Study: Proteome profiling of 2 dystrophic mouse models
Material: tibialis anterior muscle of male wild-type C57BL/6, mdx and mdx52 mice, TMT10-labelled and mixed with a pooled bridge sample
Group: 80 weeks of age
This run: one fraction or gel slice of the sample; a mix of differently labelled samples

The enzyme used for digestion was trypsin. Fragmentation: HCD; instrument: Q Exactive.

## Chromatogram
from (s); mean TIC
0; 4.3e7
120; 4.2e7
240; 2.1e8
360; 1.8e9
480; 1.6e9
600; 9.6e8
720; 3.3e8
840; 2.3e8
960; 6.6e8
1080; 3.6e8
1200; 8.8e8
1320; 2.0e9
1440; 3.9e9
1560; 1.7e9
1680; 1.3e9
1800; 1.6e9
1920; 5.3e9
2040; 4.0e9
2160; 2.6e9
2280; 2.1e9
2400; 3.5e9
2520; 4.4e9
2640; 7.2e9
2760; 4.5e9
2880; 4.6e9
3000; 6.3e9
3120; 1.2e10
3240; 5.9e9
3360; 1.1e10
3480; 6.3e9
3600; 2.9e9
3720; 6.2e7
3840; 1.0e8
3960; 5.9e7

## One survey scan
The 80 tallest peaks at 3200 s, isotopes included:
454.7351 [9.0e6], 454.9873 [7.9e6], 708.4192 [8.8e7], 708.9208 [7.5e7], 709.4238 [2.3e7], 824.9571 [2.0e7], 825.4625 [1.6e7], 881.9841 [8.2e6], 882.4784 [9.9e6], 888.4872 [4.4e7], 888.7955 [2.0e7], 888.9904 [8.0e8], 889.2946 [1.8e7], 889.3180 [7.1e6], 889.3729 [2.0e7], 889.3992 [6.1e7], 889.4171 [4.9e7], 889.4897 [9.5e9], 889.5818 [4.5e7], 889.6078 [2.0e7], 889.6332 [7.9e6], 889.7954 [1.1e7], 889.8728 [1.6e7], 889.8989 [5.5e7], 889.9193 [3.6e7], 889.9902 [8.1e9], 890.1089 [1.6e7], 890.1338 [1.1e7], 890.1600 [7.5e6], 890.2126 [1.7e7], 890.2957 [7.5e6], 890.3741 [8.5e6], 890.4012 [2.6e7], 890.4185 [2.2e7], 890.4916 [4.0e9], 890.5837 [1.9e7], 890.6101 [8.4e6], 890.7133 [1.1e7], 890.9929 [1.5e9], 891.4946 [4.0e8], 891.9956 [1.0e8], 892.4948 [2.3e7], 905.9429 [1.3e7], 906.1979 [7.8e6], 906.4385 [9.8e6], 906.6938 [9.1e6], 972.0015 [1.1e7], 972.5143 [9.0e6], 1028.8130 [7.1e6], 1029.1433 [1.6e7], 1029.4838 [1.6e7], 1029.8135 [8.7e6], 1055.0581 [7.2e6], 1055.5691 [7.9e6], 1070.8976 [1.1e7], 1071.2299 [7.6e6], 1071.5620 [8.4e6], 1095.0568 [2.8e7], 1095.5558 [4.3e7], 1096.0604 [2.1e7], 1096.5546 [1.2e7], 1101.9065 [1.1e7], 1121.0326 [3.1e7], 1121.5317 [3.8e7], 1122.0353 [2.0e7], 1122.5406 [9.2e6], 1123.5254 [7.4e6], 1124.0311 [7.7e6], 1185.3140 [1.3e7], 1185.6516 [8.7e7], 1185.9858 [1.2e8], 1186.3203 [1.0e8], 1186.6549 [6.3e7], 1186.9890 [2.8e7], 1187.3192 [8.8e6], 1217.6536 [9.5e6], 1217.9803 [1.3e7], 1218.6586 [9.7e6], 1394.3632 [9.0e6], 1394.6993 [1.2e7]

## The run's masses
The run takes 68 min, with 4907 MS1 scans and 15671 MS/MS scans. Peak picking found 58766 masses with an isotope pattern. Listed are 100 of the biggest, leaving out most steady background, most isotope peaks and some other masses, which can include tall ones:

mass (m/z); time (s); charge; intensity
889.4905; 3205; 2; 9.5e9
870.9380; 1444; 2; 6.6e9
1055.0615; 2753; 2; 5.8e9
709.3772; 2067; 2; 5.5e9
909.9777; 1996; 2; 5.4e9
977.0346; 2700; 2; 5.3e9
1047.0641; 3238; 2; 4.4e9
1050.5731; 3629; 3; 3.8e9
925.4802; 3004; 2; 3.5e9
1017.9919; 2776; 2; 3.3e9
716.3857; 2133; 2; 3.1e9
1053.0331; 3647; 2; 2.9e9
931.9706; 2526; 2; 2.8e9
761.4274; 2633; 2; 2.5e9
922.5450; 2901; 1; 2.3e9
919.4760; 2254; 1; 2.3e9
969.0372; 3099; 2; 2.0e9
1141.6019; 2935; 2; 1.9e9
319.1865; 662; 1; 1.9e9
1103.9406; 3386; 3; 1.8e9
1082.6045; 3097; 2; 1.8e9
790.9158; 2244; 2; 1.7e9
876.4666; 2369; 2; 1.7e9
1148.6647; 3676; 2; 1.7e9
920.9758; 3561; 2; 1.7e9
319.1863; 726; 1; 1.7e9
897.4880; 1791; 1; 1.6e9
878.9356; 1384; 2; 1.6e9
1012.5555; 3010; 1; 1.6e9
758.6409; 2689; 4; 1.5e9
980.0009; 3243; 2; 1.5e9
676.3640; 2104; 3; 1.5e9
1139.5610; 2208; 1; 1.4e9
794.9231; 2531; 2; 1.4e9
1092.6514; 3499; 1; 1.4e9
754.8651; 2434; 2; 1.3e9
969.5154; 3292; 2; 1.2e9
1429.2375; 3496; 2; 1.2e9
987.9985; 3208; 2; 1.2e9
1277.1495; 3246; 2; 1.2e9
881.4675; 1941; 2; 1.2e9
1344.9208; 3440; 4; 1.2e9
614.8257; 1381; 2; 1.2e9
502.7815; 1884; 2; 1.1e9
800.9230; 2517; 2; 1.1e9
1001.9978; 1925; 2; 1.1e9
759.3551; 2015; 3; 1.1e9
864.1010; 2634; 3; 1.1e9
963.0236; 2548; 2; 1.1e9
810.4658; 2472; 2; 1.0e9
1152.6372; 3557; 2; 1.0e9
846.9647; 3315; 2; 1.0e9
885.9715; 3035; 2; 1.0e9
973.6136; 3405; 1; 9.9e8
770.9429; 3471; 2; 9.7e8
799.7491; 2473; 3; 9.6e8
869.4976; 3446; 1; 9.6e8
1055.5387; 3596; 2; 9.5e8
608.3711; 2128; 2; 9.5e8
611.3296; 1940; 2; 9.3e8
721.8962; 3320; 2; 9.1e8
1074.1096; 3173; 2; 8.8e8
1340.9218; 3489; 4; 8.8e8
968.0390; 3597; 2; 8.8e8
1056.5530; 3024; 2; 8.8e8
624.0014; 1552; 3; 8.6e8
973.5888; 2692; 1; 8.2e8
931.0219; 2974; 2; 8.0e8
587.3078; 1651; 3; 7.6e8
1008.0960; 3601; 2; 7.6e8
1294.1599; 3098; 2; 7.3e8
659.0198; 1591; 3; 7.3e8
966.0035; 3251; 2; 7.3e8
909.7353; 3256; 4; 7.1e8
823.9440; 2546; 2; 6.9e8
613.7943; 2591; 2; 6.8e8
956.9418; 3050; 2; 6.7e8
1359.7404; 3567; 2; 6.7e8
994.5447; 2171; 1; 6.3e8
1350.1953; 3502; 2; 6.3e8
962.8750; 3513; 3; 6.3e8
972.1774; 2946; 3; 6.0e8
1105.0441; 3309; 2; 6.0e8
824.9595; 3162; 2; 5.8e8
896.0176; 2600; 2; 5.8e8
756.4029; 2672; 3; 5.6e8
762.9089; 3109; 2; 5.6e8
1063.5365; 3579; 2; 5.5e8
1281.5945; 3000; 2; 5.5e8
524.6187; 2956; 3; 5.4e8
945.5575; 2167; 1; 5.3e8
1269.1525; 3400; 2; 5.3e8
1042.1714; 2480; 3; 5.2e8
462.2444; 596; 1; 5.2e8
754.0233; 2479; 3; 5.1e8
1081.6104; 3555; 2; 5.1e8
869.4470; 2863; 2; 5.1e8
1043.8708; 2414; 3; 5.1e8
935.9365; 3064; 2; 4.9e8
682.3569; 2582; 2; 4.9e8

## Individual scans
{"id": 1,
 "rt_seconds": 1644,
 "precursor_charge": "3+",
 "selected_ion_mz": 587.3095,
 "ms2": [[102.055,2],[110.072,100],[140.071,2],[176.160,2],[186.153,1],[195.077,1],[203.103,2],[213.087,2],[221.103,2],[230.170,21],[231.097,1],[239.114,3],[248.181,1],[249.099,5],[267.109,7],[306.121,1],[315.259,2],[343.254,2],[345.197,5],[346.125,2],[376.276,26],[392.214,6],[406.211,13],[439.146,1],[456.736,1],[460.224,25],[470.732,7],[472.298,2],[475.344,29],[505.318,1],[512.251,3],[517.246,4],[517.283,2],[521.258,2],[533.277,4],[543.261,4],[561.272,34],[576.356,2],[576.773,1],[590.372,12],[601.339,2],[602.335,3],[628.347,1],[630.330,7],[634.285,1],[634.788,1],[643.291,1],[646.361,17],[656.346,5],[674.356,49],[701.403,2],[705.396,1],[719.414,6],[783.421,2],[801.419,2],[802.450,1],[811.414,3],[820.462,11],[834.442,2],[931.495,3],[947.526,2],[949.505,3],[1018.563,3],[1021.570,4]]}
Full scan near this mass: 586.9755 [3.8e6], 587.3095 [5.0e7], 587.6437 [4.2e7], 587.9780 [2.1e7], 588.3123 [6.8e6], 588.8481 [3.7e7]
Peptide matches:
1) [TMT6plex]-DDTLHETEDVK[TMT6plex] (0.99)
Source protein: Cytochrome b-c1 complex subunit 7 (Uqcrb, Q9D855)
Identified fragments: 102.055 is imm E | 110.072 is imm H | 203.103 is int ET-28 | 213.087 is int ET-18 | 230.170 is tag ion | 231.097 is int ET | 239.114 is int HE-28 | 249.099 is int HE-18 | 267.109 is int HE | 345.197 is b1 | 346.125 is int TED | 376.276 is y1 | 406.211 is b5^2+ | 460.224 is b2 | 470.732 is b6^2+ | 475.344 is y2 | 512.251 is b7-18^2+ | 521.258 is b7^2+ | 533.277 is a3 | 543.261 is b3-18 | 561.272 is b3 | 576.773 is b8-18^2+ | 590.372 is y3 | 634.285 is b9-18^2+ | 634.788 is b9-18^2+ M+1 | 643.291 is b9^2+ | 646.361 is a4 | 656.346 is b4-18 | 674.356 is b4 | 701.403 is y4-18 | 719.414 is y4 | 783.421 is a5 | 802.450 is y5-18 | 811.414 is b5 | 820.462 is y5 | 931.495 is y6-18 | 949.505 is y6

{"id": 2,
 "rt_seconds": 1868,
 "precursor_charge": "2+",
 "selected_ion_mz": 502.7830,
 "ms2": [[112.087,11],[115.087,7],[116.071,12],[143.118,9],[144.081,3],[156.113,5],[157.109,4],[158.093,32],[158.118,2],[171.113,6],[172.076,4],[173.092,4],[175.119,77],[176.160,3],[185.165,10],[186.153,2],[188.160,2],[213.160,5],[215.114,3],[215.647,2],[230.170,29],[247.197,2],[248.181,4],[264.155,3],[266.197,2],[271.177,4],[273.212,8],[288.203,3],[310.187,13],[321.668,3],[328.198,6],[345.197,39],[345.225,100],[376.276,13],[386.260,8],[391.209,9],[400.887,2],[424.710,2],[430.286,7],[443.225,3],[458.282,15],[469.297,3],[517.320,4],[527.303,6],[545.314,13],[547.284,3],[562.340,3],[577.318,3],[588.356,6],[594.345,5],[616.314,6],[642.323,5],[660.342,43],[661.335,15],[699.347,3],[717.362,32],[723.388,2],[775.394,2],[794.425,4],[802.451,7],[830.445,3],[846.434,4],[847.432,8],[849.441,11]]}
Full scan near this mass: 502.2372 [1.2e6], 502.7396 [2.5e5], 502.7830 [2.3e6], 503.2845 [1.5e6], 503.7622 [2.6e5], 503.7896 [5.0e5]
Peptide matches:
1) [TMT6plex]-DLSDGLR (0.98)
Source protein: Filamin-C (Flnc, Q8VHX6) (or a close relative)
Identified fragments: 112.087 is imm R-17 | 143.118 is int GL-28 | 157.109 is y1-18 | 158.093 is y1-17 | 171.113 is int GL | 175.119 is y1 | 230.170 is tag ion | 271.177 is y2-17 | 288.203 is y2 | 328.198 is y3-17 | 345.197 is b1 | 345.225 is y3 | 430.286 is a2 | 443.225 is y4-17 | 458.282 is b2 | 517.320 is a3 | 527.303 is b3-18 | 545.314 is b3 | 547.284 is y5 | 642.323 is b4-18 | 660.342 is b4 | 699.347 is b5-18 | 717.362 is b5 | 802.451 is a6 | 830.445 is b6

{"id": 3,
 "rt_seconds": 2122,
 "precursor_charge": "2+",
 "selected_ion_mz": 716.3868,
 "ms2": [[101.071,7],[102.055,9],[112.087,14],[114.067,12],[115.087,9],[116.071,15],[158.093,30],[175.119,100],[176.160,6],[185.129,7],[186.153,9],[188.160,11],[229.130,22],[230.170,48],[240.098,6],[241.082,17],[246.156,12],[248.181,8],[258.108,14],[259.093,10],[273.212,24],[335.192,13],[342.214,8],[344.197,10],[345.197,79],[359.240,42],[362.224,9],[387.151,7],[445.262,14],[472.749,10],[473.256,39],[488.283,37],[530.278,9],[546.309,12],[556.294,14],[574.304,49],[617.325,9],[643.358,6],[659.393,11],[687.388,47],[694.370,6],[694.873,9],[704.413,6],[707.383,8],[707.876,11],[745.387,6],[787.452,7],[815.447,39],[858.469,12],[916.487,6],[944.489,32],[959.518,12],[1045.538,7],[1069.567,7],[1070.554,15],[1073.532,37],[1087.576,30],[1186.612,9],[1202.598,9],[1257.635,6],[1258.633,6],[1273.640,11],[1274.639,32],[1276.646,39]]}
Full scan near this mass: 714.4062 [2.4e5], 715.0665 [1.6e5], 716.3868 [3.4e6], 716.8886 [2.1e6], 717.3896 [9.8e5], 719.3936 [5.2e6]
Peptide matches:
1) [TMT6plex]-DQTLQEELAR (0.99)
Source protein: Alpha-actinin-3 (Actn3, O88990)
Identified fragments: 101.071 is imm Q | 102.055 is imm E | 112.087 is imm R-17 | 158.093 is y1-17 | 175.119 is y1 | 185.129 is int LA | 229.130 is y2-17 | 230.170 is tag ion | 240.098 is int QE-18 | 241.082 is int EE-18 | 246.156 is y2 | 258.108 is int QE | 259.093 is int EE | 342.214 is y3-17 | 345.197 is b1 | 359.240 is y3 | 387.151 is int QEE | 445.262 is a2 | 473.256 is b2 | 488.283 is y4 | 546.309 is a3 | 556.294 is b3-18 | 574.304 is b3 | 617.325 is y5 | 659.393 is a4 | 687.388 is b4 | 707.383 is p-18^2+ | 707.876 is p-17^2+ | 745.387 is y6 | 787.452 is a5 | 815.447 is b5 | 858.469 is y7 | 944.489 is b6 | 959.518 is y8 | 1045.538 is a7 | 1069.567 is y9-18 | 1070.554 is y9-17 | 1073.532 is b7 | 1087.576 is y9 | 1186.612 is b8

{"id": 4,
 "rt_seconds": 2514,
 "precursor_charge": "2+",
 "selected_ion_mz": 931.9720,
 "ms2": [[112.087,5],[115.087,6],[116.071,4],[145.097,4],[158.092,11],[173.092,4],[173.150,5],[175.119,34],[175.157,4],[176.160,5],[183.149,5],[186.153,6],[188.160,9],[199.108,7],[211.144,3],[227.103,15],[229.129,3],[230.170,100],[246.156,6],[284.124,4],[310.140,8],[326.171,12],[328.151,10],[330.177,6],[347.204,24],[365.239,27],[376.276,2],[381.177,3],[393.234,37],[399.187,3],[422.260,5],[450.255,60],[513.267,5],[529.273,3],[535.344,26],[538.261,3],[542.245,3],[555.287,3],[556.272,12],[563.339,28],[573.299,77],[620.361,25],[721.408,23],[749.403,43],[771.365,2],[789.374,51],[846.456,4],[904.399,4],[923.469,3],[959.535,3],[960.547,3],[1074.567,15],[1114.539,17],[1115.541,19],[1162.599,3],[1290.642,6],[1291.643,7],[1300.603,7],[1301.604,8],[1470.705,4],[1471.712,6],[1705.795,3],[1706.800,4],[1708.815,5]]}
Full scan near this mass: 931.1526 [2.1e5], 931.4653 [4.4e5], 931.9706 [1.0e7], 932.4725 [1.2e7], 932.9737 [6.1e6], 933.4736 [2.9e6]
Peptide matches:
1) [TMT6plex]-YGIGEPLDSEPETAR (0.99)
Source protein: Titin (Ttn, A2ASS6)
Identified fragments: 112.087 is imm R-17 | 145.097 is int TA-28 | 158.092 is y1-17 | 173.092 is int TA | 175.119 is y1 | 183.149 is int PL-28 | 199.108 is int EP-28 | 211.144 is int PL | 227.103 is int EP | 229.129 is y2-17 | 230.170 is tag ion | 246.156 is y2 | 284.124 is int GEP | 310.140 is int PET-18 | 326.171 is int PLD | 328.151 is int PET | 330.177 is y3-17 | 347.204 is y3 | 365.239 is a1 | 393.234 is b1 | 399.187 is int PETA | 422.260 is a2 | 450.255 is b2 | 535.344 is a3 | 542.245 is int PLDSE | 555.287 is y5-18 | 556.272 is y5-17 | 563.339 is b3 | 573.299 is y5 | 620.361 is b4 | 721.408 is a5 | 749.403 is b5 | 771.365 is y7-18 | 789.374 is y7 | 846.456 is b6 | 904.399 is y8 | 959.535 is b7 | 1074.567 is b8 | 1114.539 is y10 | 1115.541 is y10 M+1 | 1290.642 is b10 | 1291.643 is b10 M+1 | 1300.603 is y12 | 1301.604 is y12 M+1 | 1470.705 is y14 | 1471.712 is y14 M+1

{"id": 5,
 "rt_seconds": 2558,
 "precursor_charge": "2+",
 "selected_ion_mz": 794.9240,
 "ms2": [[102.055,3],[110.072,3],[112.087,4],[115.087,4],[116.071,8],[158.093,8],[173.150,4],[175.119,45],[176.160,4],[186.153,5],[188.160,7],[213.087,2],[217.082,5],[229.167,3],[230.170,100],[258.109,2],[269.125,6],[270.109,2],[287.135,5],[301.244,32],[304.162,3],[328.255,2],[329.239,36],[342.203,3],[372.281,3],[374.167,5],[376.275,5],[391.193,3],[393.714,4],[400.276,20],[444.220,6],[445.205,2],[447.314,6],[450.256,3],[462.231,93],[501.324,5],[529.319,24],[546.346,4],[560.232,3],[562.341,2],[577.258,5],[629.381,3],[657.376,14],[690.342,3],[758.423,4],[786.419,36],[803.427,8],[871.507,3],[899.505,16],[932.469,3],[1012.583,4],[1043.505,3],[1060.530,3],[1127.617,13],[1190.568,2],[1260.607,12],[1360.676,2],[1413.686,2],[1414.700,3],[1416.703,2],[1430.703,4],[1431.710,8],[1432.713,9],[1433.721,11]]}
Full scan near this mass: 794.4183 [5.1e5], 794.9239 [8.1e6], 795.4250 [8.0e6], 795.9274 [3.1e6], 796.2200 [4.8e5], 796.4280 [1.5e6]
Peptide matches:
1) [TMT6plex]-VAEQELLDASER (0.99)
Source protein: Myosin-4 (Myh4, Q5SX39)
Identified fragments: 102.055 is imm E | 112.087 is imm R-17 | 158.093 is y1-17 | 175.119 is y1 | 217.082 is int SE | 230.170 is tag ion | 258.109 is int EQ | 287.135 is y2-17 | 301.244 is a1 | 304.162 is y2 | 329.239 is b1 | 342.203 is int LLD | 372.281 is a2 | 374.167 is y3-17 | 391.193 is y3 | 400.276 is b2 | 444.220 is y4-18 | 445.205 is y4-17 | 462.231 is y4 | 501.324 is a3 | 529.319 is b3 | 560.232 is y5-17 | 577.258 is y5 | 629.381 is a4 | 657.376 is b4 | 690.342 is y6 | 758.423 is a5 | 786.419 is b5 | 803.427 is y7 | 871.507 is a6 | 899.505 is b6 | 932.469 is y8 | 1012.583 is b7 | 1043.505 is y9-17 | 1060.530 is y9 | 1127.617 is b8 | 1260.607 is y11

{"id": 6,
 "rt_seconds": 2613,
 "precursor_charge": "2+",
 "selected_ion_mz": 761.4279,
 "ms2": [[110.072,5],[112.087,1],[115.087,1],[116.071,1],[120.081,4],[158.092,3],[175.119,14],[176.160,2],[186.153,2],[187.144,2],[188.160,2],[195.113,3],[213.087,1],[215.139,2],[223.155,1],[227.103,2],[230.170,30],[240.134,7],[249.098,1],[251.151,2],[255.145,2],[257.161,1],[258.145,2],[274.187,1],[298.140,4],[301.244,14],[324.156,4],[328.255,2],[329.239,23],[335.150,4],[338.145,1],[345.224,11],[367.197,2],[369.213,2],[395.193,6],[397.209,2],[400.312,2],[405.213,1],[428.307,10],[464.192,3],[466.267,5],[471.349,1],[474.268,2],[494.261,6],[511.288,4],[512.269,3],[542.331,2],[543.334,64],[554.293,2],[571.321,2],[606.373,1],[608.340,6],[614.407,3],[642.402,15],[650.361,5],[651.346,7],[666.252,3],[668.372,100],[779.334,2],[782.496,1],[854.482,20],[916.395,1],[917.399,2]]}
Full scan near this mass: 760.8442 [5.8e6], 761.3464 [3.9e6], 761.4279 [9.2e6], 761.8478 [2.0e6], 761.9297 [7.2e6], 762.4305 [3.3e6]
Peptide matches:
1) [TMT6plex]-VVDVPDPPEAVR (0.99)
Source protein: Myosin-binding protein C, fast-type (Mybpc2, Q5XKE0)
Identified fragments: 112.087 is imm R-17 | 158.092 is y1-17 | 175.119 is y1 | 195.113 is int PP | 213.087 is int PD | 227.103 is int PE | 230.170 is tag ion | 257.161 is y2-17 | 274.187 is y2 | 298.140 is int PEA | 301.244 is a1 | 324.156 is int PPE | 329.239 is b1 | 345.224 is y3 | 395.193 is int PPEA | 397.209 is int PEAV | 400.312 is a2 | 428.307 is b2 | 474.268 is y4 | 494.261 is int PPEAV | 543.334 is b3 | 554.293 is y5-17 | 571.321 is y5 | 614.407 is a4 | 642.402 is b4 | 650.361 is y6-18 | 651.346 is y6-17 | 668.372 is y6 | 854.482 is b6

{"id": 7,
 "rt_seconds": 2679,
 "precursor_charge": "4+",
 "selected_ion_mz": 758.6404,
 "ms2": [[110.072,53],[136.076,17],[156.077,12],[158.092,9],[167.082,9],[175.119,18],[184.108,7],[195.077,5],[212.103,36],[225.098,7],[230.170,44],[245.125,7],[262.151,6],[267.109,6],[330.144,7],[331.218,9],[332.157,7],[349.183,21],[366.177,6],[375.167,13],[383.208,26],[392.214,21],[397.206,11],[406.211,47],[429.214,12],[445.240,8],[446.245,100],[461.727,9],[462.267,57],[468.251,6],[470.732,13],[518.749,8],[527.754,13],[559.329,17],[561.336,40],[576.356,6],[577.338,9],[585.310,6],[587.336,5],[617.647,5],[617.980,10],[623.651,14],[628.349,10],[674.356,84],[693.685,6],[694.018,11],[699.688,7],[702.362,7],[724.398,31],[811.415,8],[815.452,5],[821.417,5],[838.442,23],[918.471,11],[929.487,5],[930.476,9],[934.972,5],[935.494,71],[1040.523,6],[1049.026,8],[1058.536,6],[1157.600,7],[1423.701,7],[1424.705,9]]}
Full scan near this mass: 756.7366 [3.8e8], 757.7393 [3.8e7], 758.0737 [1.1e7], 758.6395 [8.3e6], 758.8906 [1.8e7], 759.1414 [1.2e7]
Peptide matches:
1) [TMT6plex]-TDLN[Deamidated]HENLK[TMT6plex]GGDDLDPNYVLSSR (0.99)
Source protein: Creatine kinase M-type (Ckm, P07310)
Identified fragments: 110.072 is imm H | 136.076 is imm Y | 158.092 is y1-17 | 175.119 is y1 | 184.108 is int PN-28 | 212.103 is int PN | 230.170 is tag ion | 245.125 is y2-17 | 262.151 is y2 | 267.109 is int HE | 331.218 is b1 | 332.157 is y3-17 | 349.183 is y3 | 366.177 is int LN[Deamidated]H | 375.167 is int PNY | 397.206 is b5-18^2+ | 406.211 is b5^2+ | 445.240 is y4-17 | 446.245 is b2 | 461.727 is b6-18^2+ | 462.267 is y4 | 468.251 is y8^2+ | 470.732 is b6^2+ | 518.749 is b7-18^2+ | 527.754 is b7^2+ | 559.329 is b3 | 561.336 is y5 | 585.310 is b12^3+ | 587.336 is int K[TMT6plex]GGD | 623.651 is b13^3+ | 674.356 is b4 | 699.688 is b15^3+ | 724.398 is y6 | 811.415 is b5 | 821.417 is y7-17 | 838.442 is y7 | 918.471 is y8-17 | 934.972 is b13^2+ | 935.494 is y8 | 1040.523 is b15-17^2+ | 1049.026 is b15^2+

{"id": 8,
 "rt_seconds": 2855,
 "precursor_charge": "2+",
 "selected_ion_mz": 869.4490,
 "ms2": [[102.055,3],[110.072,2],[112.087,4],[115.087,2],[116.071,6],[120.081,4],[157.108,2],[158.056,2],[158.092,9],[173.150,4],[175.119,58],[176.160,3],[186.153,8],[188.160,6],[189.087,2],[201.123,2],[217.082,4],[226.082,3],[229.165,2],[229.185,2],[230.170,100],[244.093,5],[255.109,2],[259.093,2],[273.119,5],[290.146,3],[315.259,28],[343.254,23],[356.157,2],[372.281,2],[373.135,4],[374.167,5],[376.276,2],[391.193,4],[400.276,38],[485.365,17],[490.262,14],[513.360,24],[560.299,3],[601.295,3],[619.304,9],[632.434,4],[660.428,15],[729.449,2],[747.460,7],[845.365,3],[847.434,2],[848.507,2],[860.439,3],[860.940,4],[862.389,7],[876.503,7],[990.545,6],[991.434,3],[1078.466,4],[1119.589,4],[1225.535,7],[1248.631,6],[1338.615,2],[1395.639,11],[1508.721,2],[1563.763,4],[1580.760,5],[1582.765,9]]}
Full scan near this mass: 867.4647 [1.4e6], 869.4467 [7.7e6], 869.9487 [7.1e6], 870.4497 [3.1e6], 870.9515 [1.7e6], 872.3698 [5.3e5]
Peptide matches:
1) [TMT6plex]-IGIFSENEEVTDR (0.99)
Source protein: Sarcoplasmic/endoplasmic reticulum calcium ATPase 1 (Atp2a1, Q8R429)
Identified fragments: 102.055 is imm E | 112.087 is imm R-17 | 120.081 is imm F | 157.108 is y1-18 | 158.092 is y1-17 | 175.119 is y1 | 189.087 is int SE-28 | 201.123 is int VT | 217.082 is int SE | 226.082 is int EN-18 | 230.170 is tag ion | 244.093 is int EN | 259.093 is int EE | 273.119 is y2-17 | 290.146 is y2 | 315.259 is a1 | 343.254 is b1 | 372.281 is a2 | 373.135 is int ENE | 374.167 is y3-17 | 391.193 is y3 | 400.276 is b2 | 485.365 is a3 | 490.262 is y4 | 513.360 is b3 | 601.295 is y5-18 | 619.304 is y5 | 632.434 is a4 | 660.428 is b4 | 729.449 is b5-18 | 747.460 is b5 | 845.365 is y7-17 | 848.507 is a6 | 860.439 is p-18^2+ | 860.940 is p-17^2+ | 862.389 is y7 | 876.503 is b6 | 990.545 is b7 | 991.434 is y8 | 1078.466 is y9 | 1119.589 is b8 | 1225.535 is y10 | 1248.631 is b9 | 1338.615 is y11 | 1395.639 is y12 | 1563.763 is b12

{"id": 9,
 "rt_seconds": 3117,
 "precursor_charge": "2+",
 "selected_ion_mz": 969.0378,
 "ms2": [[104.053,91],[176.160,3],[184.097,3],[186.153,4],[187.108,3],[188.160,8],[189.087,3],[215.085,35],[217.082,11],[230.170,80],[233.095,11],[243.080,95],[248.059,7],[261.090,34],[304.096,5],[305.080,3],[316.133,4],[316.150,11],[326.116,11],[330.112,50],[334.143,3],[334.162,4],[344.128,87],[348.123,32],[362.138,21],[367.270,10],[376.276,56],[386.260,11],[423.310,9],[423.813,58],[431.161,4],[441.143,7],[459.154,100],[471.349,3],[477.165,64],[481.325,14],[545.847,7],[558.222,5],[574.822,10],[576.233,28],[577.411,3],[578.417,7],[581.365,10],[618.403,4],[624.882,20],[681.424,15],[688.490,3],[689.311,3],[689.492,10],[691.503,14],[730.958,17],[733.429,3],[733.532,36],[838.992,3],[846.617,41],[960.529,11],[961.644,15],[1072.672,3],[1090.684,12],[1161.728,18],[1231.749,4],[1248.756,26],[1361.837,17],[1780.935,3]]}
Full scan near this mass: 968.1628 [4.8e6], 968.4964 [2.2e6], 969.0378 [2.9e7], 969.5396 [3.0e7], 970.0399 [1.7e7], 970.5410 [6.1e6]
Peptide matches:
1) [Acetyl]-SMTDVLSAEDIK[TMT6plex]K[TMT6plex] (0.99)
Source protein: Parvalbumin alpha (Pvalb, P32848)
Identified fragments: 104.053 is imm M | 189.087 is int TD-28 | 217.082 is int TD | 230.170 is tag ion | 233.095 is a2 | 243.080 is b2-18 | 261.090 is b2 | 316.150 is int TDV | 330.112 is int MTD-18 | 334.143 is a3 | 344.128 is b3-18 | 348.123 is int MTD | 362.138 is b3 | 376.276 is y1 | 459.154 is b4-18 | 471.349 is int IK[TMT6plex] | 477.165 is b4 | 558.222 is b5-18 | 576.233 is b5 | 581.365 is y6^2+ | 624.882 is y7^2+ | 681.424 is y8^2+ | 689.311 is b6 | 730.958 is y9^2+ | 733.532 is y2 | 838.992 is y11^2+ | 846.617 is y3 | 960.529 is p-17^2+ | 961.644 is y4 | 1072.672 is y5-18 | 1090.684 is y5 | 1161.728 is y6 | 1248.756 is y7 | 1361.837 is y8

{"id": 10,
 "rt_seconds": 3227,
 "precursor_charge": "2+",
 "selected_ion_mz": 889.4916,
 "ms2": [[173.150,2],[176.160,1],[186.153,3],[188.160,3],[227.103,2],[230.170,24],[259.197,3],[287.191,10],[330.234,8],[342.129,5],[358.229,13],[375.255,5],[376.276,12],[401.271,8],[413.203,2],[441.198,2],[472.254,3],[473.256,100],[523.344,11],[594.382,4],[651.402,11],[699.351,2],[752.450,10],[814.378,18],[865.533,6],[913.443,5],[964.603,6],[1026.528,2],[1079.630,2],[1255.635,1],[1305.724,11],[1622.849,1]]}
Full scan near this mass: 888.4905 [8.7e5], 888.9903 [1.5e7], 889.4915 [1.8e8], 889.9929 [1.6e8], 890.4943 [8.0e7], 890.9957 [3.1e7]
Peptide matches:
1) [TMT6plex]-GADPEDVITGAFK[TMT6plex] (0.99)
Source protein: Myosin regulatory light chain 11 (Myl11, P97457)
Identified fragments: 227.103 is int PE | 230.170 is tag ion | 259.197 is a1 | 287.191 is b1 | 330.234 is a2 | 342.129 is int DPE | 358.229 is b2 | 376.276 is y1 | 441.198 is int PEDV | 473.256 is b3 | 523.344 is y2 | 594.382 is y3 | 651.402 is y4 | 699.351 is b5 | 752.450 is y5 | 814.378 is b6 | 865.533 is y6 | 913.443 is b7 | 964.603 is y7 | 1026.528 is b8 | 1079.630 is y8 | 1255.635 is b11 | 1305.724 is y10

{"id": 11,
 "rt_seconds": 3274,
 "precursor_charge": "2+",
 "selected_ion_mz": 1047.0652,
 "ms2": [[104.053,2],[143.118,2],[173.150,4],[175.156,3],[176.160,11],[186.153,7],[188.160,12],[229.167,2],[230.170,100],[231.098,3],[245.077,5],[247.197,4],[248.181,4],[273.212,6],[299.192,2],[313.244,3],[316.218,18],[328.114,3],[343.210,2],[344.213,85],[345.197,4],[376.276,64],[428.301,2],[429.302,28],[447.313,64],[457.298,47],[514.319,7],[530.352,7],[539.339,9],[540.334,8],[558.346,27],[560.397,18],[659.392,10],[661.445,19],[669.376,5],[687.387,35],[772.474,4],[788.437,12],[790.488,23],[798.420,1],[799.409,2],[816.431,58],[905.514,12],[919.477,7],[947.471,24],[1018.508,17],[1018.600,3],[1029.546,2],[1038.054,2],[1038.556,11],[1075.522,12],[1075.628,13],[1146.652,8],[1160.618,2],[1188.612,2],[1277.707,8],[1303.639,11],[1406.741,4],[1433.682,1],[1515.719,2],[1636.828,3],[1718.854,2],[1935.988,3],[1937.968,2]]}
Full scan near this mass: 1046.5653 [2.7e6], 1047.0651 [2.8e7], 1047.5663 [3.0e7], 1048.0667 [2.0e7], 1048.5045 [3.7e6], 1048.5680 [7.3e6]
Peptide matches:
1) [TMT6plex]-NLTEEMAGLDETIAK[TMT6plex] (0.99)
Source protein: Myosin-1 (Myh1, Q5SX40) (or a close relative)
Identified fragments: 104.053 is imm M | 230.170 is tag ion | 231.098 is int TE | 245.077 is int DE | 316.218 is a1 | 344.213 is b1 | 376.276 is y1 | 429.302 is a2 | 447.313 is y2 | 457.298 is b2 | 530.352 is a3 | 540.334 is b3-18 | 558.346 is b3 | 560.397 is y3 | 659.392 is a4 | 661.445 is y4 | 669.376 is b4-18 | 687.387 is b4 | 772.474 is y5-18 | 788.437 is a5 | 790.488 is y5 | 798.420 is b5-18 | 799.409 is b5-17 | 816.431 is b5 | 905.514 is y6 | 919.477 is a6 | 947.471 is b6 | 1018.508 is b7 | 1018.600 is y7 | 1038.054 is p-18^2+ | 1038.556 is p-17^2+ | 1075.522 is b8 | 1075.628 is y8 | 1146.652 is y9 | 1160.618 is a9 | 1188.612 is b9 | 1277.707 is y10 | 1303.639 is b10 | 1406.741 is y11 | 1515.719 is b12-18 | 1636.828 is y13

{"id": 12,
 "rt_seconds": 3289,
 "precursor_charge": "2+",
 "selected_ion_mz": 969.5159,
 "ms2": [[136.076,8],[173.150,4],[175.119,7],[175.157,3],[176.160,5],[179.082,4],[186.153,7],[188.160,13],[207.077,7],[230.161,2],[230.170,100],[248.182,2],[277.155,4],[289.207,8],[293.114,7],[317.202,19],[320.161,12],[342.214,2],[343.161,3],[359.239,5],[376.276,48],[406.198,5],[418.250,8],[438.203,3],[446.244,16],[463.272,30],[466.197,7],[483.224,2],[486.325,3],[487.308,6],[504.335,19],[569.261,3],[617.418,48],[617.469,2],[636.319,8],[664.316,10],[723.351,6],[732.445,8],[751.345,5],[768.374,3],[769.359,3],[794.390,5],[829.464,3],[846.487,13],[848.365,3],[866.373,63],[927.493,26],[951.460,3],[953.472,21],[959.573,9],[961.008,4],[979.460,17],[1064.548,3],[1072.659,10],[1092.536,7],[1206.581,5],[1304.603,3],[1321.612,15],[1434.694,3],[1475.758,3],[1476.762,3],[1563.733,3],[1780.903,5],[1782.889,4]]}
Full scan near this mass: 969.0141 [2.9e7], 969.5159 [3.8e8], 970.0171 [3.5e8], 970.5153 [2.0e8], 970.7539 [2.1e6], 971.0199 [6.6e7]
Peptide matches:
1) [TMT6plex]-SEW[Dioxidation]SDLLNDLQK[TMT6plex] (0.90)
Source protein: ATP-dependent 6-phosphofructokinase, muscle type (Pfkm, P47857)
Identified fragments: 230.170 is tag ion | 289.207 is a1 | 317.202 is b1 | 343.161 is int LND | 376.276 is y1 | 418.250 is a2 | 446.244 is b2 | 486.325 is y2-18 | 487.308 is y2-17 | 504.335 is y2 | 617.418 is y3 | 636.319 is a3 | 664.316 is b3 | 723.351 is a4 | 732.445 is y4 | 751.345 is b4 | 829.464 is y5-17 | 846.487 is y5 | 848.365 is b5-18 | 866.373 is b5 | 951.460 is a6 | 959.573 is y6 | 961.008 is p-17^2+ | 979.460 is b6 | 1064.548 is a7 | 1072.659 is y7 | 1092.536 is b7 | 1206.581 is b8 | 1321.612 is b9 | 1434.694 is b10 | 1475.758 is y10-17 | 1476.762 is y10-17 M+1

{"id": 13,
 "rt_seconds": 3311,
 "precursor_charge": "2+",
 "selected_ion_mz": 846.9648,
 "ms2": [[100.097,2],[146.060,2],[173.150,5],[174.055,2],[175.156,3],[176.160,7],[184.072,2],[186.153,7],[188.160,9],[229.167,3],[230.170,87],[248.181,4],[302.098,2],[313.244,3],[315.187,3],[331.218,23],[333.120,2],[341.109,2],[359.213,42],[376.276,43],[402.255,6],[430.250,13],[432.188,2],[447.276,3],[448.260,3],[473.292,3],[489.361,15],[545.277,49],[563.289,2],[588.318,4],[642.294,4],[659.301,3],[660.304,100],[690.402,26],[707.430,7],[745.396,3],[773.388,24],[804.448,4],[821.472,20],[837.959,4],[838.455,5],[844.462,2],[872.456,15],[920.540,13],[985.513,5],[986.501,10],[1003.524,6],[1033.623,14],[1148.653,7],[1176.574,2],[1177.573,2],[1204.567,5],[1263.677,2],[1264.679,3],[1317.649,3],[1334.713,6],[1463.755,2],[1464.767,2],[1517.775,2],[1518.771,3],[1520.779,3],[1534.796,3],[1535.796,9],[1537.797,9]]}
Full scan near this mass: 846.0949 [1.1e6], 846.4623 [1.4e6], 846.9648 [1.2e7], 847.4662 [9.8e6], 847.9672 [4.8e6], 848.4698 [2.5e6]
Peptide matches:
1) [TMT6plex]-EADDIVNW[Dioxidation]LK[TMT6plex] (0.90)
Source protein: Protein disulfide-isomerase (P4hb, P09103)
Identified fragments: 230.170 is tag ion | 302.098 is int ADD | 331.218 is a1 | 333.120 is int NW[Dioxidation] | 359.213 is b1 | 376.276 is y1 | 402.255 is a2 | 430.250 is b2 | 432.188 is int VNW[Dioxidation] | 489.361 is y2 | 545.277 is b3 | 642.294 is b4-18 | 660.304 is b4 | 690.402 is y3-17 | 707.430 is y3 | 745.396 is a5 | 773.388 is b5 | 804.448 is y4-17 | 821.472 is y4 | 837.959 is p-18^2+ | 838.455 is p-17^2+ | 844.462 is a6 | 872.456 is b6 | 920.540 is y5 | 986.501 is b7 | 1033.623 is y6 | 1148.653 is y7 | 1176.574 is a8 | 1177.573 is a8 M+1 | 1204.567 is b8 | 1263.677 is y8 | 1264.679 is y8 M+1 | 1317.649 is b9 | 1334.713 is y9

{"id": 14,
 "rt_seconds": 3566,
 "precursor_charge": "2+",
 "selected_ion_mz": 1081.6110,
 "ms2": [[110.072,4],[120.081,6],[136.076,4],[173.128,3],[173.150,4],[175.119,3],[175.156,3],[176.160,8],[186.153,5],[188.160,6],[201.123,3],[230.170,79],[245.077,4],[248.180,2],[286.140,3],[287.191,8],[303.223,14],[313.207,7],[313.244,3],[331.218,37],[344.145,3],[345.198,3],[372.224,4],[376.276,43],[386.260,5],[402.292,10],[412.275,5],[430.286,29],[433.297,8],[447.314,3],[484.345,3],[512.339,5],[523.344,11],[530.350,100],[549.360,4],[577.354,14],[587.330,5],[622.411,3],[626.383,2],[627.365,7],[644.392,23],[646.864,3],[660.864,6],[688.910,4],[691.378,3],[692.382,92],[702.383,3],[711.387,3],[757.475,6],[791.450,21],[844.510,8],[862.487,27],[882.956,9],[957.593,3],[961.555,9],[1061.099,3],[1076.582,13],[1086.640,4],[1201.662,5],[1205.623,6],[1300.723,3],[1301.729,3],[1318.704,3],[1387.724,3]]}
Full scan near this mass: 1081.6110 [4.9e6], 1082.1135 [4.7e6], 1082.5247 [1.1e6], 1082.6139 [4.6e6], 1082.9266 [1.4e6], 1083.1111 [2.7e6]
Peptide matches:
1) [TMT6plex]-TVFDVAVDELSLNPGK[TMT6plex] (0.99)
Source protein: Hexokinase-2 (Hk2, O08528)
Identified fragments: 120.081 is imm F | 173.128 is int LS-28 | 201.123 is int LS | 230.170 is tag ion | 245.077 is int DE | 286.140 is int DVA | 303.223 is a1 | 331.218 is b1 | 344.145 is int VDE | 376.276 is y1 | 402.292 is a2 | 412.275 is b2-18 | 430.286 is b2 | 433.297 is y2 | 512.339 is y3-18 | 530.350 is y3 | 549.360 is a3 | 577.354 is b3 | 626.383 is y4-18 | 627.365 is y4-17 | 644.392 is y4 | 692.382 is b4 | 757.475 is y5 | 791.450 is b5 | 844.510 is y6 | 862.487 is b6 | 957.593 is y7 | 961.555 is b7 | 1076.582 is b8 | 1086.640 is y8 | 1201.662 is y9 | 1205.623 is b9 | 1300.723 is y10 | 1301.729 is y10 M+1 | 1318.704 is b10 | 1387.724 is b11-18

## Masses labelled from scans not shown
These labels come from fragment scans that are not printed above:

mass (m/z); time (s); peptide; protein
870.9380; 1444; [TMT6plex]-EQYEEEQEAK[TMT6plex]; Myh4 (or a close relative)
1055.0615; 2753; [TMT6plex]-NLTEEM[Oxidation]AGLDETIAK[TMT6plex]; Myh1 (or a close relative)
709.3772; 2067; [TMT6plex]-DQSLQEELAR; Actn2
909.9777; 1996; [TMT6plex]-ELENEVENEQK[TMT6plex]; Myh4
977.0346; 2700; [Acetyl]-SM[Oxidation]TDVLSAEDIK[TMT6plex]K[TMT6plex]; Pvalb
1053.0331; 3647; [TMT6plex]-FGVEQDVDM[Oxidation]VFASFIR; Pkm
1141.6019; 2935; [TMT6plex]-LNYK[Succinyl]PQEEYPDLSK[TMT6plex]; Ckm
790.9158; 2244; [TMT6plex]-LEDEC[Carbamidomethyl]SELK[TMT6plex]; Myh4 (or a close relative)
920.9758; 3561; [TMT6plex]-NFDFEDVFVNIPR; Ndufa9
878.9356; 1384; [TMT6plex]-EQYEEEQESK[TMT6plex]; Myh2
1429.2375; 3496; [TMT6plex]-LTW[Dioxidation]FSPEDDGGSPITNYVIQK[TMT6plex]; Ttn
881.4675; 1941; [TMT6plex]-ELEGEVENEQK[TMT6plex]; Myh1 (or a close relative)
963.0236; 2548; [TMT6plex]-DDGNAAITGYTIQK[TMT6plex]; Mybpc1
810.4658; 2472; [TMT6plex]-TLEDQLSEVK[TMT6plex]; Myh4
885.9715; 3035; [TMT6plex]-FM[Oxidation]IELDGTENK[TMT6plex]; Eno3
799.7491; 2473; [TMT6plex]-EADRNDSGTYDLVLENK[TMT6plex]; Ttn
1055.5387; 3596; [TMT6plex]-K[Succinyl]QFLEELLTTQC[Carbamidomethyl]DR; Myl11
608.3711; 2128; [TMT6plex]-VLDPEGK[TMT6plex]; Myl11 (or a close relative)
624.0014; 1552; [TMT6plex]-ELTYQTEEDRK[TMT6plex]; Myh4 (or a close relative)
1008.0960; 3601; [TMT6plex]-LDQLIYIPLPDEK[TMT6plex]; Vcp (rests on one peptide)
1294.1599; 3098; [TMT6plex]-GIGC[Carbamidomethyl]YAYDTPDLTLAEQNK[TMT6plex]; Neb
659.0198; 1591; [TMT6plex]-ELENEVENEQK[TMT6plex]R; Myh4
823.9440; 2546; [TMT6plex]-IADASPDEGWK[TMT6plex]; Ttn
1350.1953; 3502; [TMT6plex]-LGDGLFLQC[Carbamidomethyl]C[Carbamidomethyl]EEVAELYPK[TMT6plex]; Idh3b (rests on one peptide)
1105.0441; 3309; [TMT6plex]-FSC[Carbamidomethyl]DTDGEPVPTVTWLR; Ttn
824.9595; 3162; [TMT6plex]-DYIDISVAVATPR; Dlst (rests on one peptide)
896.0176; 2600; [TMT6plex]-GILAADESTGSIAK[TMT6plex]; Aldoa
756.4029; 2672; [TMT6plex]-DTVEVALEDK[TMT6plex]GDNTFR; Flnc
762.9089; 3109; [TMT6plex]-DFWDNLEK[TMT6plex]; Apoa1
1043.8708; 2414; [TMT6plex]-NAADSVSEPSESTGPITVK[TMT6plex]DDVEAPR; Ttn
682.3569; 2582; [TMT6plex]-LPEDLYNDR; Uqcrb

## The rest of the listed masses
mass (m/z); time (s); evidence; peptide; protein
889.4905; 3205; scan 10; [TMT6plex]-GADPEDVITGAFK[TMT6plex]; Myl11
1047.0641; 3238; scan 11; [TMT6plex]-NLTEEMAGLDETIAK[TMT6plex]; Myh1 (or a close relative)
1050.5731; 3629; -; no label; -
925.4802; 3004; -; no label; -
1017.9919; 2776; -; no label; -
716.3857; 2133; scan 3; [TMT6plex]-DQTLQEELAR; Actn3
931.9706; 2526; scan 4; [TMT6plex]-YGIGEPLDSEPETAR; Ttn
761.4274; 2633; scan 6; [TMT6plex]-VVDVPDPPEAVR; Mybpc2
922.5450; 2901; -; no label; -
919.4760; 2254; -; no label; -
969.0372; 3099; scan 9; [Acetyl]-SMTDVLSAEDIK[TMT6plex]K[TMT6plex]; Pvalb
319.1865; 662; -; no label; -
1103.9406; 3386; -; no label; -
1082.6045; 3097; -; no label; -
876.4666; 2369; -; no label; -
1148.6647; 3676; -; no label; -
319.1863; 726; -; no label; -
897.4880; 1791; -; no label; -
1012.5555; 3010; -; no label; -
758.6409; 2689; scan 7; [TMT6plex]-TDLN[Deamidated]HENLK[TMT6plex]GGDDLDPNYVLSSR; Ckm
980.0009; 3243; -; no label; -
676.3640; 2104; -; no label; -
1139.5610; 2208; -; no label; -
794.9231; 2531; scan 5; [TMT6plex]-VAEQELLDASER; Myh4
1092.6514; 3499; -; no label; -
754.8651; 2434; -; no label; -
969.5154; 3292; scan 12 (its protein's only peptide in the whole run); [TMT6plex]-SEW[Dioxidation]SDLLNDLQK[TMT6plex]; Pfkm (rests on one peptide)
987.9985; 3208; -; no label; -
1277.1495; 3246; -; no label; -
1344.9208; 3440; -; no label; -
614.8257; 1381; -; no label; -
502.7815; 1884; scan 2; [TMT6plex]-DLSDGLR; Flnc (or a close relative)
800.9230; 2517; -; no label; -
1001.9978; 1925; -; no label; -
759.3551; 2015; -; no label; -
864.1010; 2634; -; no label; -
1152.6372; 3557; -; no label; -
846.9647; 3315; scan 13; [TMT6plex]-EADDIVNW[Dioxidation]LK[TMT6plex]; P4hb
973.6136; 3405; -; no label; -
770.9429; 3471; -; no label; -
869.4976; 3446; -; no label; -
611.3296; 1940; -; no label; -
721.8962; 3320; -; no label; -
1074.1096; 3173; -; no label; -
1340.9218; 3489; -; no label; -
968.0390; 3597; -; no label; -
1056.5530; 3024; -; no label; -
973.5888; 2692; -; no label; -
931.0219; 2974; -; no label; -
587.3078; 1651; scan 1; [TMT6plex]-DDTLHETEDVK[TMT6plex]; Uqcrb
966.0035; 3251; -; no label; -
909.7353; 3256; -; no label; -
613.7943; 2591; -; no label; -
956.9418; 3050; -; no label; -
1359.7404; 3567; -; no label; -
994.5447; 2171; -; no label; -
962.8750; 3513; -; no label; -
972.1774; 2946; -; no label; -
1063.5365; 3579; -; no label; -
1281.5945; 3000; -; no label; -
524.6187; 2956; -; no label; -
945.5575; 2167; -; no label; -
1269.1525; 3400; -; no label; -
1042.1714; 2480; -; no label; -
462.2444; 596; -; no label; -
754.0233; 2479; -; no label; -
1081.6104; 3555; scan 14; [TMT6plex]-TVFDVAVDELSLNPGK[TMT6plex]; Hk2
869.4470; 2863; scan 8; [TMT6plex]-IGIFSENEEVTDR; Atp2a1
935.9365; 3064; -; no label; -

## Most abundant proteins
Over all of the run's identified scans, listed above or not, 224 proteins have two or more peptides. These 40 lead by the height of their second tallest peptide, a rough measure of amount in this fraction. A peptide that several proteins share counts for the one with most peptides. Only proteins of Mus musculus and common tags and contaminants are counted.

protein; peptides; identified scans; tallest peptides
Myosin-4 (Myh4, Q5SX39); 94; 205; 6.6e9 5.4e9 1.7e9
Pyruvate kinase PKM (Pkm, P52480); 12; 15; 2.9e9 1.9e9 4.7e7
Creatine kinase M-type (Ckm, P07310); 12; 27; 1.9e9 1.5e9 3.3e8
Titin (Ttn, A2ASS6); 172; 237; 2.8e9 1.2e9 9.6e8
Myosin-1 (Myh1, Q5SX40); 24; 55; 5.8e9 1.2e9 4.3e8
Myosin-binding protein C, slow-type (Mybpc1, Q6P6L5); 14; 18; 1.7e9 1.1e9 1.3e8
Myosin regulatory light chain 11 (Myl11, P97457); 13; 33; 9.5e9 9.5e8 9.5e8
Filamin-C (Flnc, Q8VHX6); 14; 21; 1.1e9 5.6e8 1.1e8
Sarcoplasmic/endoplasmic reticulum calcium ATPase 1 (Atp2a1, Q8R429); 26; 33; 1.0e9 5.1e8 2.1e8
Cytochrome b-c1 complex subunit 7 (Uqcrb, Q9D855); 2; 7; 7.6e8 4.9e8
Apolipoprotein A-I (Apoa1, Q00623); 2; 6; 5.6e8 2.0e8
Nebulin (Neb, A0A571BF58); 54; 61; 7.3e8 1.9e8 7.7e7
Tropomyosin alpha-1 chain (Tpm1, P58771); 14; 18; 2.6e8 1.9e8 1.8e8
Fructose-bisphosphate aldolase A (Aldoa, P05064); 6; 8; 5.8e8 1.4e8 1.3e8
Actin, alpha skeletal muscle (Acta1, P68134); 16; 31; 1.4e9 1.2e8 5.4e7
Myosin light chain 1/3, skeletal muscle isoform (Myl1, P05977); 10; 17; 2.3e8 1.1e8 1.0e8
Keratin, type II cytoskeletal 1 (KRT1, P04264, Homo sapiens), a common contaminant; 10; 17; 4.2e8 1.1e8 1.2e7
Collagen alpha-3(VI) chain (Col6a3, E9PWQ3); 10; 11; 1.8e8 1.1e8 2.4e7
Tropomyosin beta chain (Tpm2, P58774); 9; 12; 1.2e8 1.0e8 3.3e7
Spectrin beta chain, erythrocytic (Sptb, P15508); 2; 3; 9.9e7 9.5e7
Adenylate kinase isoenzyme 1 (Ak1, Q9R0Y5); 7; 8; 1.7e8 8.1e7 3.5e7
Basement membrane-specific heparan sulfate proteoglycan core protein (Hspg2, Q05793); 3; 5; 2.5e8 8.1e7 3.5e7
Translationally-controlled tumor protein (Tpt1, P63028); 2; 3; 9.9e7 6.8e7
Myosin-2 (Myh2, G3UW82); 4; 10; 1.6e9 6.7e7 1.0e7
Myosin-9 (Myh9, Q8VDD5); 5; 7; 1.3e8 5.9e7 3.0e7
Myeloid leukemia factor 1 (Mlf1, Q8JZS2); 2; 2; 6.0e7 5.8e7
Alpha-actinin-3 (Actn3, O88990); 15; 23; 3.1e9 5.6e7 2.3e7
NADH-ubiquinone oxidoreductase 75 kDa subunit, mitochondrial (Ndufs1, Q91VD9); 3; 7; 1.2e8 5.6e7 9.9e6
AHNAK nucleoprotein (Ahnak, E9Q616); 4; 4; 5.2e7 5.2e7 4.5e7
Guanine nucleotide-binding protein G(I)/G(S)/G(T) subunit beta-2 (Gnb2, P62880); 2; 2; 1.2e8 4.7e7
Spectrin beta chain, non-erythrocytic 1 (Sptbn1, Q62261); 3; 3; 6.7e7 4.4e7 5.0e6
Tubulin beta-4B chain (Tubb4b, P68372) (or a close relative); 2; 3; 4.7e8 4.4e7
Myomesin 2 (Myom2, Q14BI5); 19; 24; 4.6e7 4.1e7 1.2e7
Isocitrate dehydrogenase [NADP] cytoplasmic (Idh1, O88844); 3; 3; 4.6e7 4.1e7 4.1e6
Troponin C, skeletal muscle (Tnnc2, P20801); 7; 11; 6.1e7 3.9e7 1.7e7
ATP synthase F(1) complex subunit alpha, mitochondrial (Atp5f1a, Q03265); 6; 8; 7.8e7 3.9e7 3.4e7
Calsequestrin-1 (Casq1, O09165); 6; 7; 6.2e7 3.9e7 3.1e7
Vinculin (Vcl, Q64727); 2; 2; 2.5e8 3.8e7
Aconitate hydratase, mitochondrial (Aco2, Q99KI0); 8; 9; 1.6e8 3.7e7 3.3e7
Beta-enolase (Eno3, P21550); 5; 8; 1.0e9 3.7e7 6.8e6